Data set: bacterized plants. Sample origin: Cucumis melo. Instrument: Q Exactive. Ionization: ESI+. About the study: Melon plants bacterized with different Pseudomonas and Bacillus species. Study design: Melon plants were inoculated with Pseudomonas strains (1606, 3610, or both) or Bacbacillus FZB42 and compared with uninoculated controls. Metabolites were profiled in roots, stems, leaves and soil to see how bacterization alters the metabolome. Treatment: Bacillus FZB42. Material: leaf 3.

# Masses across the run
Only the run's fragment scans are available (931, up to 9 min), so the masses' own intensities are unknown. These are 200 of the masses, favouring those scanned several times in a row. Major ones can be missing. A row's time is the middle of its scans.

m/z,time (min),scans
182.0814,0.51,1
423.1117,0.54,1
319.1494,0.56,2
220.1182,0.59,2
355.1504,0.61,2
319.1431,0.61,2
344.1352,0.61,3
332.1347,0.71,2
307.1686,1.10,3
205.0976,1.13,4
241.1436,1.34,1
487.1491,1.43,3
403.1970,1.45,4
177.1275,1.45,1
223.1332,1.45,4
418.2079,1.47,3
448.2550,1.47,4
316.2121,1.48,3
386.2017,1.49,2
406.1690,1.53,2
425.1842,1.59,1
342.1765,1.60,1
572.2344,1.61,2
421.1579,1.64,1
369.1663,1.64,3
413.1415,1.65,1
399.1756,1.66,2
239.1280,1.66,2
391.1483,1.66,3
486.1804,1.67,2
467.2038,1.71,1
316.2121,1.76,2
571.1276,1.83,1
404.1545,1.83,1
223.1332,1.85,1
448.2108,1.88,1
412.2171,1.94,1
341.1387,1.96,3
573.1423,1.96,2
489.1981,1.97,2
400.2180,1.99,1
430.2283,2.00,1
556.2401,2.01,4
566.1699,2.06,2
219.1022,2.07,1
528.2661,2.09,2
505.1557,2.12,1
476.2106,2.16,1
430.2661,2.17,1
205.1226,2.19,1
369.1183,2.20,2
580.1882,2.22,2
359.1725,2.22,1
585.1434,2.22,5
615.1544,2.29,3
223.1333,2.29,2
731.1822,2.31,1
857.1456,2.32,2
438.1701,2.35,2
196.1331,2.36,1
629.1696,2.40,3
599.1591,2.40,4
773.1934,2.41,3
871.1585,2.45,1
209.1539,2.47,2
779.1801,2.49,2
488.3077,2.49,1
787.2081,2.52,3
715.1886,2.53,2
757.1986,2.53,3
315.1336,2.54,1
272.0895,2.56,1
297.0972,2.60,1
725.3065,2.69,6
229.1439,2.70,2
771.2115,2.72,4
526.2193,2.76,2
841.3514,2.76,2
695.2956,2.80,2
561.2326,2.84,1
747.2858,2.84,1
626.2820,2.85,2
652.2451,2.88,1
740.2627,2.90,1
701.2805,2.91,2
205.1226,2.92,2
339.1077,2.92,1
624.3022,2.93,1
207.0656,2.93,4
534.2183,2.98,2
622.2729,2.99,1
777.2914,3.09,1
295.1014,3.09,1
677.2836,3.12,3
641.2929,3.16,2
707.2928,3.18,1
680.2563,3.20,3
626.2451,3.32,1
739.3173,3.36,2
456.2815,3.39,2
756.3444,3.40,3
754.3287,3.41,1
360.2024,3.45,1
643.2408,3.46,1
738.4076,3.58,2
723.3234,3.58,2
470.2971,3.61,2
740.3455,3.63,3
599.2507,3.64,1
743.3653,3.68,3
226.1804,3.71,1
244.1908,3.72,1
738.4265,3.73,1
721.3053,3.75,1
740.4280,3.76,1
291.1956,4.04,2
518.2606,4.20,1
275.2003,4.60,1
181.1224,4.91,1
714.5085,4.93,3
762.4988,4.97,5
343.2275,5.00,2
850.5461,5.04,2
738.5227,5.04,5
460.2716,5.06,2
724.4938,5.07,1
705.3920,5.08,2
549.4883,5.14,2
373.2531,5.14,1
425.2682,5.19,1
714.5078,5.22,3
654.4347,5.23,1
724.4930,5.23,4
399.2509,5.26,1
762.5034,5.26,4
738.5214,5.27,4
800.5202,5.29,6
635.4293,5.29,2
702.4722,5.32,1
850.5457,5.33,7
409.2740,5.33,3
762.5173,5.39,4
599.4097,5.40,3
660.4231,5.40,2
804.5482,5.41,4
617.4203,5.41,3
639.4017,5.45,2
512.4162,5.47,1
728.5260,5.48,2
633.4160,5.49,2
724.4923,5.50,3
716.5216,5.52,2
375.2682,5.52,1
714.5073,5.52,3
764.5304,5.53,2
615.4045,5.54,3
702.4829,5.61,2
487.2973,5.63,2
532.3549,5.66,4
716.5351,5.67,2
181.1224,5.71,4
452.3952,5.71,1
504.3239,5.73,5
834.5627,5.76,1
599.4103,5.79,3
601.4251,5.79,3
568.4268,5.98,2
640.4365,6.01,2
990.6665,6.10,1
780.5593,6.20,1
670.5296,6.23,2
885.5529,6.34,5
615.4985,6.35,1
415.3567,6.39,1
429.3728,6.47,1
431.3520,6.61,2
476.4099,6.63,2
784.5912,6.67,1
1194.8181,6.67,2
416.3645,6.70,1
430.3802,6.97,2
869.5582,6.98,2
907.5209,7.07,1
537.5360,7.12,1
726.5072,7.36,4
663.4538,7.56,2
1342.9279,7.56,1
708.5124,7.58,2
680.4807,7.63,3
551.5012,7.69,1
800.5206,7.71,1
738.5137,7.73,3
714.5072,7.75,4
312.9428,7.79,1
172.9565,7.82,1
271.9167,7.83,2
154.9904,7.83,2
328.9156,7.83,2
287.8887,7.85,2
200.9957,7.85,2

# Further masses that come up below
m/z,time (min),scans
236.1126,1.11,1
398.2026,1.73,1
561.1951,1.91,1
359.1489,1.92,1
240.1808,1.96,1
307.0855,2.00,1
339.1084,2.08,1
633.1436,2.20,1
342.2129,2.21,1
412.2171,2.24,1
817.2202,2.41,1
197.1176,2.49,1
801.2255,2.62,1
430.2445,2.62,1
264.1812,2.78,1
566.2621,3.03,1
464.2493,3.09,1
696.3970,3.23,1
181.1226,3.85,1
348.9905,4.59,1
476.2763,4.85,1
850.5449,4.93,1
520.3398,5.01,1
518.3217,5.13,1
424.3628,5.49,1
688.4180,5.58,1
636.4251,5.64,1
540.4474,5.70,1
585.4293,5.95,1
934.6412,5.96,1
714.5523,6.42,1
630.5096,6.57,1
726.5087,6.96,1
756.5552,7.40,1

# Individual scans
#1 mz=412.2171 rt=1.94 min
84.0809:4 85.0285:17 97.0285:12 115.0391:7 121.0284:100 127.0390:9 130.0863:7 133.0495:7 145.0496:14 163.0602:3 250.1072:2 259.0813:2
Fragment formulas: 145.0496 C6H9O4+, 121.0284 C7H5O2+, 97.0285 C5H5O2+, 85.0285 C4H5O2+. Tentatively 3-Hexenylvicianoside, CCC=CCCOC1OC(COC2OCC(O)C(O)C2O)C(O)C(O)C1O or a related isomer (C17H30O10, [M+NH4]+).

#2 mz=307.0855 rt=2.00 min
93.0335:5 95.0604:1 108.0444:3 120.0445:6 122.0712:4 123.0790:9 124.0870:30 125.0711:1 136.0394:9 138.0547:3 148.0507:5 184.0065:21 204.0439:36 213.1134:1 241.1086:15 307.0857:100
[M+H]+ of C13H14N4O3S, probably Cc1cc(C)nc(NS(=O)(=O)c2ccc(NC=O)cc2)n1. Class: Benzene and substituted derivatives.
Candidates for C13H14N4O3S [M+H]+, with the chance of each:
- Cc1cc(C)nc(NS(=O)(=O)c2ccc(NC=O)cc2)n1, p=73%
- other, p=27%

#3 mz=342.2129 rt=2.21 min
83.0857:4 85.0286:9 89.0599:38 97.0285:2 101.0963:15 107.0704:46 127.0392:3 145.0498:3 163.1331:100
Assigned product ions: 163.1331 C8H19O3+, 107.0704 C4H11O3+, 89.0599 C4H9O2+. Likely CCCCOCCOCCOC1OC(CO)C(O)C(O)C1O or a close isomer (C14H28O8, [M+NH4]+). Class: Organooxygen compounds.

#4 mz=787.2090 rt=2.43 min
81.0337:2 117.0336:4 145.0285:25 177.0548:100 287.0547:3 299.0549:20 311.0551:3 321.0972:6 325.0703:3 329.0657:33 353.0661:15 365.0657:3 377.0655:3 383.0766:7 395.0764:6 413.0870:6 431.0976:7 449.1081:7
Peaks explained: 329.0657 C17H13O7+, 177.0548 C10H9O3+, 145.0285 C9H5O2+. [M+H]+ of C37H38O19: COc1cc(C=CC(=O)OCC2OC(OC3C(c4c(O)cc5oc(-c6ccc(O)c(O)c6)cc(=O)c5c4O)OC(CO)C(O)C3O)C(O)C(O)C2O)ccc1O, or an isomer much like it. Class: Flavonoids.
Candidates for C37H38O19 [M+H]+, with the chance of each:
- COc1cc(C=CC(=O)OCC2OC(OC3C(c4c(O)cc5oc(-c6ccc(O)c(O)c6)cc(=O)c5c4O)OC(CO)C(O)C3O)C(O)C(O)C2O)ccc1O, p=19%
- 7-O-(6-feruoylglucosyl)isoorientin, COc1cc(C=CC(=O)OCC2OC(Oc3cc4oc(-c5ccc(O)c(O)c5)cc(=O)c4c(O)c3C3OC(CO)C(O)C(O)C3O)C(O)C(O)C2O)ccc1O, p=8%
- other, p=73%

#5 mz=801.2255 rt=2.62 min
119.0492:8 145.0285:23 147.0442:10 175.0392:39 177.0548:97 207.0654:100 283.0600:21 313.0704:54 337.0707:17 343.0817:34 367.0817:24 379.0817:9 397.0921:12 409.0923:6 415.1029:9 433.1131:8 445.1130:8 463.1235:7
Tentatively 6'''-O-Sinapoylsaponarin, COc1cc(C=CC(=O)OCC2OC(Oc3cc4oc(-c5ccc(O)cc5)cc(=O)c4c(O)c3C3OC(CO)C(O)C(O)C3O)C(O)C(O)C2O)cc(OC)c1O or a related isomer (C38H40O19, [M+H]+).
Candidates for C38H40O19 [M+H]+, with the chance of each:
- 6'''-O-Sinapoylsaponarin, COc1cc(C=CC(=O)OCC2OC(Oc3cc4oc(-c5ccc(O)cc5)cc(=O)c4c(O)c3C3OC(CO)C(O)C(O)C3O)C(O)C(O)C2O)cc(OC)c1O, p=15%
- 2''-O-(6-sinapoylglucosyl)isovitexin, COc1cc(C=CC(=O)OCC2OC(OC3C(c4c(O)cc5oc(-c6ccc(O)cc6)cc(=O)c5c4O)OC(CO)C(O)C3O)C(O)C(O)C2O)cc(OC)c1O, p=9%
- other, p=76%

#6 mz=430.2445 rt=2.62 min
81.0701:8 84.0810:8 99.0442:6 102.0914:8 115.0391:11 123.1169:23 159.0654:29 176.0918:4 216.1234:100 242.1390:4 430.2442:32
Fragment formulas: 216.1234 C10H18NO4+, 159.0654 C7H11O4+, 123.1169 C9H15+, 115.0391 C5H7O3+. [M+H]+ of C21H35NO8, probably COC(=O)CCC(=O)OCCN1C(C)(C)CC(OC(=O)CCC(=O)OC)CC1(C)C.
Candidates for C21H35NO8 [M+H]+, with the chance of each:
- COC(=O)CCC(=O)OCCN1C(C)(C)CC(OC(=O)CCC(=O)OC)CC1(C)C, p=78%
- other, p=22%

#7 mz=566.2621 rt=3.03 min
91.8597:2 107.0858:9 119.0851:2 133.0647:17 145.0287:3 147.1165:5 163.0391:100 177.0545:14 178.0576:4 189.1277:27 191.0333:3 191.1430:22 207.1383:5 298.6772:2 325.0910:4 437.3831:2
Tentatively CC(=O)C=CC1=C(C)C(O)C(OC2OC(COC(=O)C=Cc3ccc(O)c(O)c3)C(O)C(O)C2O)CC1(C)C or a related isomer (C28H36O11, [M+NH4]+).
Candidates for C28H36O11 [M+NH4]+, with the chance of each:
- CC(=O)C=CC1=C(C)C(O)C(OC2OC(COC(=O)C=Cc3ccc(O)c(O)c3)C(O)C(O)C2O)CC1(C)C, p=27%
- CC1=CC(=O)CC(C)(C)C1(O)C=CC(C)OC1OC(COC(=O)C=Cc2ccc(O)c(O)c2)C(O)C(O)C1O, p=25%
- other, p=48%

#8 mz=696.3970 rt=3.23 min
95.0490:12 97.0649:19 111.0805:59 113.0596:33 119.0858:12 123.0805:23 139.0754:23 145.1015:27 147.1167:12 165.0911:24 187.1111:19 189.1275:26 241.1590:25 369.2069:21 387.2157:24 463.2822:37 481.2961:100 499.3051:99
Assigned ions: 499.3051 C30H43O6+, 113.0596 C6H9O2+, 111.0805 C7H11O+. C36H54O12, [M+NH4]+: arvenin III or an isomer (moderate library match). C1C(OC2OC(CO)C(O)C(O)C2O)C(=O)C(C)(C)C2=CCC3C(C)(C(=O)CC4(C)C(C(C)(O)C(=O)C=CC(C)(C)O)C(O)CC34C)C12

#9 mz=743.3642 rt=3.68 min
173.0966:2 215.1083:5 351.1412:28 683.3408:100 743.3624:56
Tentatively Cucurbitacin B 2-O-beta-D-glucoside, CC(=O)OC(C)(C)C=CC(=O)C(C)(O)C1C(O)CC2(C)C3CC=C4C(CC(OC5OC(CO)C(O)C(O)C5O)C(=O)C4(C)C)C3(C)C(=O)CC12C or a related isomer (C38H56O13, [M+Na]+).

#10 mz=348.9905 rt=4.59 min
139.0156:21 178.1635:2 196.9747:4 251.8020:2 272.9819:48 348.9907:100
Likely Tris(1-chloro-2-propyl)phosphate, CC(CCl)OP(=O)(OC(C)CCl)OC(C)CCl or a close isomer (C9H18Cl3O4P, [M+Na]+). Class: Organic phosphoric acids and derivatives.
Candidates for C9H18Cl3O4P [M+Na]+, with the chance of each:
- Tris(1-chloro-2-propyl)phosphate, CC(CCl)OP(=O)(OC(C)CCl)OC(C)CCl, p=48%
- Tris(3-chloropropyl) phosphate, O=P(OCCCCl)(OCCCCl)OCCCCl, p=7%
- bis(1-chloropropan-2-yl) 2-chloropropyl phosphate, CC(Cl)COP(=O)(OC(C)CCl)OC(C)CCl, p=6%
- Tris(2-chloropropyl) phosphate, CC(Cl)COP(=O)(OCC(C)Cl)OCC(C)Cl, p=6%
- other, p=33%

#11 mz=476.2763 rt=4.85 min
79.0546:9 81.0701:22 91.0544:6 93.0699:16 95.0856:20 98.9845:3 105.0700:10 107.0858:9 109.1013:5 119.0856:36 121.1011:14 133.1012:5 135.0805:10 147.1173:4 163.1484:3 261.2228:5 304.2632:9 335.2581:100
lysophosphatidylethanolamine; LPE 18:3; C23H42NO7P; [M+H]+. Double-bond position and branching are not determined.

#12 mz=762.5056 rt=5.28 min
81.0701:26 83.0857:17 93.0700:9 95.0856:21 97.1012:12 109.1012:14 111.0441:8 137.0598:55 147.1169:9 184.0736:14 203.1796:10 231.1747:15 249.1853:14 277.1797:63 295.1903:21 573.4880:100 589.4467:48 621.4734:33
Probably PE 36:4, C41H74NO8P, as [M+Na]+. This ion alone may not settle the call.

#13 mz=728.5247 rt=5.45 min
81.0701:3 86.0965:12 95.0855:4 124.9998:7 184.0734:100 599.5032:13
Level 3: PC 32:3 | C40H74NO8P | [M+H]+.

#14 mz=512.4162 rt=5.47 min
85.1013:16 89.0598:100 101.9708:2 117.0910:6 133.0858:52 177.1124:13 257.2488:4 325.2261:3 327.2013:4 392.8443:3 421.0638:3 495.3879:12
Tentatively Dodecylheptaglycol, CCCCCCCCCCCCOCCOCCOCCOCCOCCOCCOCCO or a related isomer (C26H54O8, [M+NH4]+). Class: Organooxygen compounds.

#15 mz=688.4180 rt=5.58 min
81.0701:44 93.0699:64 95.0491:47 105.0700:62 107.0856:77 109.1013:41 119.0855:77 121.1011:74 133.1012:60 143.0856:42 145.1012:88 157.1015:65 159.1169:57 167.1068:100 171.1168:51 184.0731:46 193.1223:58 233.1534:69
Tentatively the lipid PE 28:1;O2 (C33H64NO10P, [M+Na]+). This ion alone may not settle the call.

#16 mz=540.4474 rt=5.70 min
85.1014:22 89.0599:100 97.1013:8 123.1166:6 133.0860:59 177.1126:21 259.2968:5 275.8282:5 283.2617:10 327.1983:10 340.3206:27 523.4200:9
Tentatively CCCCCCCCCCCCCCOCCOCCOCCOCCOCCOCCOCCO or a related isomer (C28H58O8, [M+NH4]+). Class: Organooxygen compounds.

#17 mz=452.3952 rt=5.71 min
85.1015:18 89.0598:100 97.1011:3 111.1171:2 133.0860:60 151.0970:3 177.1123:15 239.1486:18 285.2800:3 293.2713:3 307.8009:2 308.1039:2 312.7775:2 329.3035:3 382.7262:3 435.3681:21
Tentatively CCCCCCCCCCCCCCOCCOCCOCCOCCOCCO or a related isomer (C24H50O6, [M+NH4]+). Class: Organooxygen compounds.

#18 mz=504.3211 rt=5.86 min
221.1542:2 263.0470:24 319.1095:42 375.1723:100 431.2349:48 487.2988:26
Tentatively CC(C)(C)c1cc2c(c(C(C)(C)C)c1)OP(=O)(O)Oc1c(cc(C(C)(C)C)cc1C(C)(C)C)C2 (C29H43O4P, [M+NH4]+).
Candidates for C29H43O4P [M+NH4]+, with the chance of each:
- CC(C)(C)c1cc2c(c(C(C)(C)C)c1)OP(=O)(O)Oc1c(cc(C(C)(C)C)cc1C(C)(C)C)C2, p=63%
- other, p=37%

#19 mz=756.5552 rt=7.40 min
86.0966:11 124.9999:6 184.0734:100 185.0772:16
Level 3: PC 34:3 | C42H78NO8P | [M+H]+.

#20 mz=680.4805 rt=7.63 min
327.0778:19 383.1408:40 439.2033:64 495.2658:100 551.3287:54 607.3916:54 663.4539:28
[M+NH4]+ of C42H63O4P, probably Tris(2,4-di-tert-butylphenyl)phosphate, CC(C)(C)c1ccc(OP(=O)(Oc2ccc(C(C)(C)C)cc2C(C)(C)C)Oc2ccc(C(C)(C)C)cc2C(C)(C)C)c(C(C)(C)C)c1.
Candidates for C42H63O4P [M+NH4]+, with the chance of each:
- Tris(2,4-di-tert-butylphenyl)phosphate, CC(C)(C)c1ccc(OP(=O)(Oc2ccc(C(C)(C)C)cc2C(C)(C)C)Oc2ccc(C(C)(C)C)cc2C(C)(C)C)c(C(C)(C)C)c1, p=84%
- other, p=16%

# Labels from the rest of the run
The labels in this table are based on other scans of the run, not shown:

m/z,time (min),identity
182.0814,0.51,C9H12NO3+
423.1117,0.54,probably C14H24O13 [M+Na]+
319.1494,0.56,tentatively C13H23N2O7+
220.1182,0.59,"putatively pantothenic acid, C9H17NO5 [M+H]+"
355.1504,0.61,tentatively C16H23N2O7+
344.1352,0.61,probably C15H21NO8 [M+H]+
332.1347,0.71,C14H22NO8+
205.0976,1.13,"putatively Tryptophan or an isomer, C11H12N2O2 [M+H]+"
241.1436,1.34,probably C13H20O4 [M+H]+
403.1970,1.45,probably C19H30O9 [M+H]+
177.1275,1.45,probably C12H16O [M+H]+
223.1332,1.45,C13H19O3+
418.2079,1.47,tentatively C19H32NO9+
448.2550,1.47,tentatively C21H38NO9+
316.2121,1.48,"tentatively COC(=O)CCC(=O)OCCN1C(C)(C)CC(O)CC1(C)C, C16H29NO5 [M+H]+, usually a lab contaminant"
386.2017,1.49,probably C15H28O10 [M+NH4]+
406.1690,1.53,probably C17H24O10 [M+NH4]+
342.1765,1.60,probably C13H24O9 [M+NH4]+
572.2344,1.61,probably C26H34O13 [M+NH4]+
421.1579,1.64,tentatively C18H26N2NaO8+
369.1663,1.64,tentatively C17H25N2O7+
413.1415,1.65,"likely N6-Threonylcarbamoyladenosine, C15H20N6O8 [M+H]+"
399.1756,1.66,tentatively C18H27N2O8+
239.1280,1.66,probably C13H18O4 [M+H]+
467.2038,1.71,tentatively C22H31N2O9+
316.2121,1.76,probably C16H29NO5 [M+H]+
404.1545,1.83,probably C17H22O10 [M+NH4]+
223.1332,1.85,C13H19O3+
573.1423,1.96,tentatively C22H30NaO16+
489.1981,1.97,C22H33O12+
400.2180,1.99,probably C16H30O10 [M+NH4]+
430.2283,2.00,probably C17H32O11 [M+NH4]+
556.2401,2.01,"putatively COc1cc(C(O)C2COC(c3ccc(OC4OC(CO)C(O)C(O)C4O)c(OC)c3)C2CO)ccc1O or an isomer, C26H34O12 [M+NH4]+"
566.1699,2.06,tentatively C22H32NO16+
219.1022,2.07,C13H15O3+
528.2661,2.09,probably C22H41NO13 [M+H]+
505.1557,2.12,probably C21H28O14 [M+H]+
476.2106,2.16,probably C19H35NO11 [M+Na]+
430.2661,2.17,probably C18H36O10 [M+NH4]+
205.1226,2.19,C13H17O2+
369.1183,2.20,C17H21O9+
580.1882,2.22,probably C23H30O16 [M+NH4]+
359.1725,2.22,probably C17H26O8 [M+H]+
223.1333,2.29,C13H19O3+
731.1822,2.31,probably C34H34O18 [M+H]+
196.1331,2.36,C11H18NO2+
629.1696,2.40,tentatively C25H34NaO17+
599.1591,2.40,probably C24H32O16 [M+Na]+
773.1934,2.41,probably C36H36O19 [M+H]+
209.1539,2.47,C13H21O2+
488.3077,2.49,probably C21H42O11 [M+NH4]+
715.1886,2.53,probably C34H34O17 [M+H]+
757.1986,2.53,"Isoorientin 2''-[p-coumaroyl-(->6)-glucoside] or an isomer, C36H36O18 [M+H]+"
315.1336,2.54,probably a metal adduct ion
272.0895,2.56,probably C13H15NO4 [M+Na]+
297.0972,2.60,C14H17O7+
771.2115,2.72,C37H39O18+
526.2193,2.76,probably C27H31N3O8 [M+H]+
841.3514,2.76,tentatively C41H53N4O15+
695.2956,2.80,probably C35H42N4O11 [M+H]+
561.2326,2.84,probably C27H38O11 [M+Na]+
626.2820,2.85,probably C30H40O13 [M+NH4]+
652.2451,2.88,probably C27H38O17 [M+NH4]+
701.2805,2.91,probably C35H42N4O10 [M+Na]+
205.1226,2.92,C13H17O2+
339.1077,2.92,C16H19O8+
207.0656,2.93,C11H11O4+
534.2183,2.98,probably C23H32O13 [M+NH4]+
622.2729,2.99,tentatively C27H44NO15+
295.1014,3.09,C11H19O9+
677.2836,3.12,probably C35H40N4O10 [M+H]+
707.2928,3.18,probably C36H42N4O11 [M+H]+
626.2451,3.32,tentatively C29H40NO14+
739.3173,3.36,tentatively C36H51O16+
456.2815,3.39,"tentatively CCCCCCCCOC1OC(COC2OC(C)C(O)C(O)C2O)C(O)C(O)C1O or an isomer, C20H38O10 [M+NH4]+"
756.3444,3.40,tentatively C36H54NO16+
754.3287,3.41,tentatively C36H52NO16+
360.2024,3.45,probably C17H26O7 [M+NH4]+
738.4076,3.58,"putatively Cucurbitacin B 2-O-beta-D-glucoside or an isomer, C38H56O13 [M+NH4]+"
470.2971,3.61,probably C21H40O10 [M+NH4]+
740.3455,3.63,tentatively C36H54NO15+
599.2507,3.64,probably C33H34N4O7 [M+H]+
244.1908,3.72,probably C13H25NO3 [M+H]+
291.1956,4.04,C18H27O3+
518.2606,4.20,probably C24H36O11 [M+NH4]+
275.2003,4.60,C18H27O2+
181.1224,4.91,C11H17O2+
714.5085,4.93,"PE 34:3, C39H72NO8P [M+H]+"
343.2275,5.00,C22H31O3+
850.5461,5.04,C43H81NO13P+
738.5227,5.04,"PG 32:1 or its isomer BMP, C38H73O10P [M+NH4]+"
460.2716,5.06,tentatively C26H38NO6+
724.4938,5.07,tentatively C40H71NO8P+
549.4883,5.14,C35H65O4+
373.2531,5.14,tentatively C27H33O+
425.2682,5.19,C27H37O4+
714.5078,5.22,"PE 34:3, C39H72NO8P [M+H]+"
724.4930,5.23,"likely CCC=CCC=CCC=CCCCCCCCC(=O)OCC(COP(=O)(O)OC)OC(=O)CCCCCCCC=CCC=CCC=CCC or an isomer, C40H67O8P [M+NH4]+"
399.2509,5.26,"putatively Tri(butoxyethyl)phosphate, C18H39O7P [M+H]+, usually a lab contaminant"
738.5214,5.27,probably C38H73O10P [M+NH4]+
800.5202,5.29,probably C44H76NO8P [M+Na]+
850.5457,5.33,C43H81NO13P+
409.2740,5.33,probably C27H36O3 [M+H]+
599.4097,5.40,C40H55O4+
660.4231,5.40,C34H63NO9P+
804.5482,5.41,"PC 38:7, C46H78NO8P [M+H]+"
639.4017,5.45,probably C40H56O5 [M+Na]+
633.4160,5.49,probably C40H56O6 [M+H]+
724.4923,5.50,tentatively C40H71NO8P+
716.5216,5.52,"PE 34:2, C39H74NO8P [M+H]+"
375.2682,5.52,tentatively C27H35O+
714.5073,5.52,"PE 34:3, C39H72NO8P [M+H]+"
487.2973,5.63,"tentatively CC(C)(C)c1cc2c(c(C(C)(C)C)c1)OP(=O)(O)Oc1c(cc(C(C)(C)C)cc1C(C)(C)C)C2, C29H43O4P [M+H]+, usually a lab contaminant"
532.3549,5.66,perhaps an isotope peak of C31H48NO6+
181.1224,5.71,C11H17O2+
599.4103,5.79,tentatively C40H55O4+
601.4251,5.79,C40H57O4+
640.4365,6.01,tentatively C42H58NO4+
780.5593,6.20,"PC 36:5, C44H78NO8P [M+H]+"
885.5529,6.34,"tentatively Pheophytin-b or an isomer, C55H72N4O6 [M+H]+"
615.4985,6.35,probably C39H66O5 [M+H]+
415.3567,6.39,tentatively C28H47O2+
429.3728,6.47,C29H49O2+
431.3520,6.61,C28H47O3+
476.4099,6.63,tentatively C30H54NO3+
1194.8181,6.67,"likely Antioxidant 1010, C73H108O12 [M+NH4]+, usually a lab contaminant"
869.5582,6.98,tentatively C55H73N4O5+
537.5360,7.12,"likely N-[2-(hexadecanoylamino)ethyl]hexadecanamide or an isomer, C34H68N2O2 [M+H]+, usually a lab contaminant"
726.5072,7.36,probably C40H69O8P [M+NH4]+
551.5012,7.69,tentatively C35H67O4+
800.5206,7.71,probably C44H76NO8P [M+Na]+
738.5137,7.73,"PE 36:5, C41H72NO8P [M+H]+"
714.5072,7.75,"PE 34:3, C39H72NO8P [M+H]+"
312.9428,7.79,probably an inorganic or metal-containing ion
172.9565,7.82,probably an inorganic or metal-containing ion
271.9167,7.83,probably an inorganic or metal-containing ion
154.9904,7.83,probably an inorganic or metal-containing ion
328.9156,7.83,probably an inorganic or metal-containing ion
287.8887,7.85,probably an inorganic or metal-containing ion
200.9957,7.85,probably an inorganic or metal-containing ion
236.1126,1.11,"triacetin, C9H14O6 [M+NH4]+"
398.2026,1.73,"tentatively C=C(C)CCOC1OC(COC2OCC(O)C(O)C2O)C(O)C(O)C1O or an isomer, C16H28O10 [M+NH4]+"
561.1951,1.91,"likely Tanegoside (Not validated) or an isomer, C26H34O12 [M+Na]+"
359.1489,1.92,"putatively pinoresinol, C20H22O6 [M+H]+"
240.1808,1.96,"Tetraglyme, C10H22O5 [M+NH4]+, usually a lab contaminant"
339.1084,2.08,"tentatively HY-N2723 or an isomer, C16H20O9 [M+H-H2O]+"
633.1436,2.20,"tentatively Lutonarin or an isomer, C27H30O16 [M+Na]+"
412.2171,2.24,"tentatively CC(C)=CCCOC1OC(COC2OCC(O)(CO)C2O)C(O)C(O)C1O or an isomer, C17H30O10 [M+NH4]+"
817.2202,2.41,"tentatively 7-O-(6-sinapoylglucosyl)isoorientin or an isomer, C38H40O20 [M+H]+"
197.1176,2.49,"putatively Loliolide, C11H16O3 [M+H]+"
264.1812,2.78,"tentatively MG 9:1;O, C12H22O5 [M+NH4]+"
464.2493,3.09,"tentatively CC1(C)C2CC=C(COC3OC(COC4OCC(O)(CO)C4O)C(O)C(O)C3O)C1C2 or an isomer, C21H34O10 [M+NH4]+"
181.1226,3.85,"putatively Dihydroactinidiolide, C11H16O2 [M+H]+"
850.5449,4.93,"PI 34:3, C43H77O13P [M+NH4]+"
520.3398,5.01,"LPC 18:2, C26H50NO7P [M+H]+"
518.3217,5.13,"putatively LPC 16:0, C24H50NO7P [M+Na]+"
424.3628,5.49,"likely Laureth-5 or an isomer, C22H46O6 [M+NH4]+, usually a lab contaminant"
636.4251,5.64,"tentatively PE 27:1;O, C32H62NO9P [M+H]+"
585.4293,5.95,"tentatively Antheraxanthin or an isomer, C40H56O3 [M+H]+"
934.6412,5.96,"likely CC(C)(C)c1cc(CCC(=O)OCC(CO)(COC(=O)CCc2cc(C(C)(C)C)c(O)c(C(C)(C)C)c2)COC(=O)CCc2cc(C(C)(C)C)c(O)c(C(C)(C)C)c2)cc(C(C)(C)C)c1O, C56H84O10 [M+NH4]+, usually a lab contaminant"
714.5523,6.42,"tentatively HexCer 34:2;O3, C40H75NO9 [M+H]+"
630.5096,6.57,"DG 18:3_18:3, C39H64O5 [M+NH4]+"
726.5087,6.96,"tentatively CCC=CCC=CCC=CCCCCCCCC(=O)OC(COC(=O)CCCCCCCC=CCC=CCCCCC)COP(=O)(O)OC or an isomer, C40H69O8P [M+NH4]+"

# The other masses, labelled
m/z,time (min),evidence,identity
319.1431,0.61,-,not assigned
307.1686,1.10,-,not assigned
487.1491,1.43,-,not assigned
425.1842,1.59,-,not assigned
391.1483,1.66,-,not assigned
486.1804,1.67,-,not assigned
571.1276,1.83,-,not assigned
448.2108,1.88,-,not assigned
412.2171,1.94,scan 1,"tentatively 3-Hexenylvicianoside or an isomer, C17H30O10 [M+NH4]+"
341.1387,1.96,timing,probably [M+H-H2O]+ of the molecule that gives 359.1489 (putatively pinoresinol)
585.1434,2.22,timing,probably [M+Na]+ of the molecule that gives 580.1882 (C23H30O16)
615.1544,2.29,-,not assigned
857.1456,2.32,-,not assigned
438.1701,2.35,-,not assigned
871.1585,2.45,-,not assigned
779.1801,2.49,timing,probably [M+Na]+ of the molecule that gives 757.1986 (C36H36O18)
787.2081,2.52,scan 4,"COc1cc(C=CC(=O)OCC2OC(OC3C(c4c(O)cc5oc(-c6ccc(O)c(O)c6)cc(=O)c5c4O)OC(CO)C(O)C3O)C(O)C(O)C2O)ccc1O or an isomer, C37H38O19 [M+H]+"
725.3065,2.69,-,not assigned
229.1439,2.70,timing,probably [M+H-H2O]+ of the molecule that gives 264.1812 (tentatively MG 9:1;O)
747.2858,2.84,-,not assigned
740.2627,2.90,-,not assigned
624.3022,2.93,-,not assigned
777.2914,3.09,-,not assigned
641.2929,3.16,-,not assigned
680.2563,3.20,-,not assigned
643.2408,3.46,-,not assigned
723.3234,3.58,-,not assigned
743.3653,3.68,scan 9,"tentatively Cucurbitacin B 2-O-beta-D-glucoside or an isomer, C38H56O13 [M+Na]+"
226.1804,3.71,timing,probably [M+H-H2O]+ of the molecule that gives 244.1908 (C13H25NO3)
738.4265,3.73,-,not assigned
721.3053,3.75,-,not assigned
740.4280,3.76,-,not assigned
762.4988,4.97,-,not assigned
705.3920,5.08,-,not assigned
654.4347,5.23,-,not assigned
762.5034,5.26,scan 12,"likely PE 36:4, C41H74NO8P [M+Na]+"
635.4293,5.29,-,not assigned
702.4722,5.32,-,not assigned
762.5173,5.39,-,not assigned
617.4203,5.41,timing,probably [M+H]+ of the molecule that gives 639.4017 (C40H56O5)
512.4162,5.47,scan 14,"tentatively Dodecylheptaglycol or an isomer, C26H54O8 [M+NH4]+, usually a lab contaminant"
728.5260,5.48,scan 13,"PC 32:3, C40H74NO8P [M+H]+"
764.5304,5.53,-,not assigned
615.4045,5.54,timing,probably [M+H-H2O]+ of the molecule that gives 633.4160 (C40H56O6)
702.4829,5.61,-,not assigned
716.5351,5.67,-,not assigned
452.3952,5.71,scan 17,"tentatively CCCCCCCCCCCCCCOCCOCCOCCOCCOCCO or an isomer, C24H50O6 [M+NH4]+, usually a lab contaminant"
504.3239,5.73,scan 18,"tentatively CC(C)(C)c1cc2c(c(C(C)(C)C)c1)OP(=O)(O)Oc1c(cc(C(C)(C)C)cc1C(C)(C)C)C2, C29H43O4P [M+NH4]+, usually a lab contaminant"
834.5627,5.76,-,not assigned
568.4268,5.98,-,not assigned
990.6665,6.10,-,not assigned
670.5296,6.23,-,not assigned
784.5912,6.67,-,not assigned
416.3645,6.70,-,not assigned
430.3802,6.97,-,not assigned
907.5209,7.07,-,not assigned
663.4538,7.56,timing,"probably [M+H]+ of the molecule that gives 680.4807 (likely Tris(2,4-di-tert-butylphenyl)phosphate), usually a lab contaminant"
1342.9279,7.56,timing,"probably [2M+NH4]+ of the molecule that gives 680.4807 (likely Tris(2,4-di-tert-butylphenyl)phosphate), usually a lab contaminant"
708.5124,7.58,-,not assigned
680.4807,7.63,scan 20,"likely Tris(2,4-di-tert-butylphenyl)phosphate, C42H63O4P [M+NH4]+, usually a lab contaminant"
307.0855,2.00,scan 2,"likely Cc1cc(C)nc(NS(=O)(=O)c2ccc(NC=O)cc2)n1, C13H14N4O3S [M+H]+"
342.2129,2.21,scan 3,"likely CCCCOCCOCCOC1OC(CO)C(O)C(O)C1O or an isomer, C14H28O8 [M+NH4]+, usually a lab contaminant"
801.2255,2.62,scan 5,"tentatively 6'''-O-Sinapoylsaponarin or an isomer, C38H40O19 [M+H]+"
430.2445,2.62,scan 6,"likely COC(=O)CCC(=O)OCCN1C(C)(C)CC(OC(=O)CCC(=O)OC)CC1(C)C, C21H35NO8 [M+H]+, usually a lab contaminant"
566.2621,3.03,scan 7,"tentatively CC(=O)C=CC1=C(C)C(O)C(OC2OC(COC(=O)C=Cc3ccc(O)c(O)c3)C(O)C(O)C2O)CC1(C)C or an isomer, C28H36O11 [M+NH4]+"
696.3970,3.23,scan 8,"tentatively arvenin III or an isomer, C36H54O12 [M+NH4]+"
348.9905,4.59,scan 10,"likely Tris(1-chloro-2-propyl)phosphate or an isomer, C9H18Cl3O4P [M+Na]+, usually a lab contaminant"
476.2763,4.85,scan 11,"LPE 18:3, C23H42NO7P [M+H]+"
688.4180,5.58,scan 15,"tentatively PE 28:1;O2, C33H64NO10P [M+Na]+"
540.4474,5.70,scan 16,"tentatively CCCCCCCCCCCCCCOCCOCCOCCOCCOCCOCCOCCO or an isomer, C28H58O8 [M+NH4]+, usually a lab contaminant"
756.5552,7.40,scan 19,"PC 34:3, C42H78NO8P [M+H]+"

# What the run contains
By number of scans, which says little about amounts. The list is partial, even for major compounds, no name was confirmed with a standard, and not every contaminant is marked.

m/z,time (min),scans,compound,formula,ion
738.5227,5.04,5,PG 32:1 or its isomer BMP,C38H73O10P,[M+NH4]+
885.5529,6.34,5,tentatively Pheophytin-b or an isomer,C55H72N4O6,[M+H]+
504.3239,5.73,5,"tentatively CC(C)(C)c1cc2c(c(C(C)(C)C)c1)OP(=O)(O)Oc1c(cc(C(C)(C)C)cc1C(C)(C)C)C2, usually a lab contaminant",C29H43O4P,[M+NH4]+
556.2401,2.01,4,putatively COc1cc(C(O)C2COC(c3ccc(OC4OC(CO)C(O)C(O)C4O)c(OC)c3)C2CO)ccc1O or an isomer,C26H34O12,[M+NH4]+
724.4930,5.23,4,likely CCC=CCC=CCC=CCCCCCCCC(=O)OCC(COP(=O)(O)OC)OC(=O)CCCCCCCC=CCC=CCC=CCC or an isomer,C40H67O8P,[M+NH4]+
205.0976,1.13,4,putatively Tryptophan or an isomer,C11H12N2O2,[M+H]+
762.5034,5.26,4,likely PE 36:4,C41H74NO8P,[M+Na]+
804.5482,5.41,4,PC 38:7,C46H78NO8P,[M+H]+
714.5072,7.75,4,PE 34:3,C39H72NO8P,[M+H]+
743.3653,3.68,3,tentatively Cucurbitacin B 2-O-beta-D-glucoside or an isomer,C38H56O13,[M+Na]+
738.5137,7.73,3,PE 36:5,C41H72NO8P,[M+H]+
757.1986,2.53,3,Isoorientin 2''-[p-coumaroyl-(->6)-glucoside] or an isomer,C36H36O18,[M+H]+
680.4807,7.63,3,"likely Tris(2,4-di-tert-butylphenyl)phosphate, usually a lab contaminant",C42H63O4P,[M+NH4]+
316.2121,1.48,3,"tentatively COC(=O)CCC(=O)OCCN1C(C)(C)CC(O)CC1(C)C, usually a lab contaminant",C16H29NO5,[M+H]+
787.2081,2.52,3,COc1cc(C=CC(=O)OCC2OC(OC3C(c4c(O)cc5oc(-c6ccc(O)c(O)c6)cc(=O)c5c4O)OC(CO)C(O)C3O)C(O)C(O)C2O)ccc1O or an isomer,C37H38O19,[M+H]+
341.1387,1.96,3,putatively pinoresinol,C20H22O6,probably [M+H-H2O]+
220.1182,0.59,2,putatively pantothenic acid,C9H17NO5,[M+H]+
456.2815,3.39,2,tentatively CCCCCCCCOC1OC(COC2OC(C)C(O)C(O)C2O)C(O)C(O)C1O or an isomer,C20H38O10,[M+NH4]+
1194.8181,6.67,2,"likely Antioxidant 1010, usually a lab contaminant",C73H108O12,[M+NH4]+
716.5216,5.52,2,PE 34:2,C39H74NO8P,[M+H]+
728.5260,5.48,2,PC 32:3,C40H74NO8P,[M+H]+
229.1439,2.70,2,tentatively MG 9:1;O,C12H22O5,probably [M+H-H2O]+
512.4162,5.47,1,"tentatively Dodecylheptaglycol or an isomer, usually a lab contaminant",C26H54O8,[M+NH4]+
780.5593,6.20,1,PC 36:5,C44H78NO8P,[M+H]+
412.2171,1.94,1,tentatively 3-Hexenylvicianoside or an isomer,C17H30O10,[M+NH4]+
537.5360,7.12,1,"likely N-[2-(hexadecanoylamino)ethyl]hexadecanamide or an isomer, usually a lab contaminant",C34H68N2O2,[M+H]+
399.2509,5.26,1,"putatively Tri(butoxyethyl)phosphate, usually a lab contaminant",C18H39O7P,[M+H]+
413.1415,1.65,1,likely N6-Threonylcarbamoyladenosine,C15H20N6O8,[M+H]+
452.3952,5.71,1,"tentatively CCCCCCCCCCCCCCOCCOCCOCCOCCOCCO or an isomer, usually a lab contaminant",C24H50O6,[M+NH4]+
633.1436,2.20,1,tentatively Lutonarin or an isomer,C27H30O16,[M+Na]+
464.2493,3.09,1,tentatively CC1(C)C2CC=C(COC3OC(COC4OCC(O)(CO)C4O)C(O)C(O)C3O)C1C2 or an isomer,C21H34O10,[M+NH4]+
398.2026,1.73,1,tentatively C=C(C)CCOC1OC(COC2OCC(O)C(O)C2O)C(O)C(O)C1O or an isomer,C16H28O10,[M+NH4]+
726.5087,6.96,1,tentatively CCC=CCC=CCC=CCCCCCCCC(=O)OC(COC(=O)CCCCCCCC=CCC=CCCCCC)COP(=O)(O)OC or an isomer,C40H69O8P,[M+NH4]+
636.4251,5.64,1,tentatively PE 27:1;O,C32H62NO9P,[M+H]+
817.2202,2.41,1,tentatively 7-O-(6-sinapoylglucosyl)isoorientin or an isomer,C38H40O20,[M+H]+
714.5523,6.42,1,tentatively HexCer 34:2;O3,C40H75NO9,[M+H]+
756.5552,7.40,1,PC 34:3,C42H78NO8P,[M+H]+
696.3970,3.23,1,tentatively arvenin III or an isomer,C36H54O12,[M+NH4]+
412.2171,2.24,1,tentatively CC(C)=CCCOC1OC(COC2OCC(O)(CO)C2O)C(O)C(O)C1O or an isomer,C17H30O10,[M+NH4]+
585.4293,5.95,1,tentatively Antheraxanthin or an isomer,C40H56O3,[M+H]+
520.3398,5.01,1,LPC 18:2,C26H50NO7P,[M+H]+
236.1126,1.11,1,triacetin,C9H14O6,[M+NH4]+
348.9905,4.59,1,"likely Tris(1-chloro-2-propyl)phosphate or an isomer, usually a lab contaminant",C9H18Cl3O4P,[M+Na]+
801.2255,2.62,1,tentatively 6'''-O-Sinapoylsaponarin or an isomer,C38H40O19,[M+H]+
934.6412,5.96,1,"likely CC(C)(C)c1cc(CCC(=O)OCC(CO)(COC(=O)CCc2cc(C(C)(C)C)c(O)c(C(C)(C)C)c2)COC(=O)CCc2cc(C(C)(C)C)c(O)c(C(C)(C)C)c2)cc(C(C)(C)C)c1O, usually a lab contaminant",C56H84O10,[M+NH4]+
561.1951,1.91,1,likely Tanegoside (Not validated) or an isomer,C26H34O12,[M+Na]+
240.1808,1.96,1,"Tetraglyme, usually a lab contaminant",C10H22O5,[M+NH4]+
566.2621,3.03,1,tentatively CC(=O)C=CC1=C(C)C(O)C(OC2OC(COC(=O)C=Cc3ccc(O)c(O)c3)C(O)C(O)C2O)CC1(C)C or an isomer,C28H36O11,[M+NH4]+
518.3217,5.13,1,putatively LPC 16:0,C24H50NO7P,[M+Na]+
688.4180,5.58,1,tentatively PE 28:1;O2,C33H64NO10P,[M+Na]+
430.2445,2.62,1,"likely COC(=O)CCC(=O)OCCN1C(C)(C)CC(OC(=O)CCC(=O)OC)CC1(C)C, usually a lab contaminant",C21H35NO8,[M+H]+
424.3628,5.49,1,"likely Laureth-5 or an isomer, usually a lab contaminant",C22H46O6,[M+NH4]+
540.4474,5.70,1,"tentatively CCCCCCCCCCCCCCOCCOCCOCCOCCOCCOCCOCCO or an isomer, usually a lab contaminant",C28H58O8,[M+NH4]+
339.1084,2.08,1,tentatively HY-N2723 or an isomer,C16H20O9,[M+H-H2O]+
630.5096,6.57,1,DG 18:3_18:3,C39H64O5,[M+NH4]+
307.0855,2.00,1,likely Cc1cc(C)nc(NS(=O)(=O)c2ccc(NC=O)cc2)n1,C13H14N4O3S,[M+H]+
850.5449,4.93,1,PI 34:3,C43H77O13P,[M+NH4]+
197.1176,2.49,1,putatively Loliolide,C11H16O3,[M+H]+
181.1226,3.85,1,putatively Dihydroactinidiolide,C11H16O2,[M+H]+
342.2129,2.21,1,"likely CCCCOCCOCCOC1OC(CO)C(O)C(O)C1O or an isomer, usually a lab contaminant",C14H28O8,[M+NH4]+
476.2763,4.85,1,LPE 18:3,C23H42NO7P,[M+H]+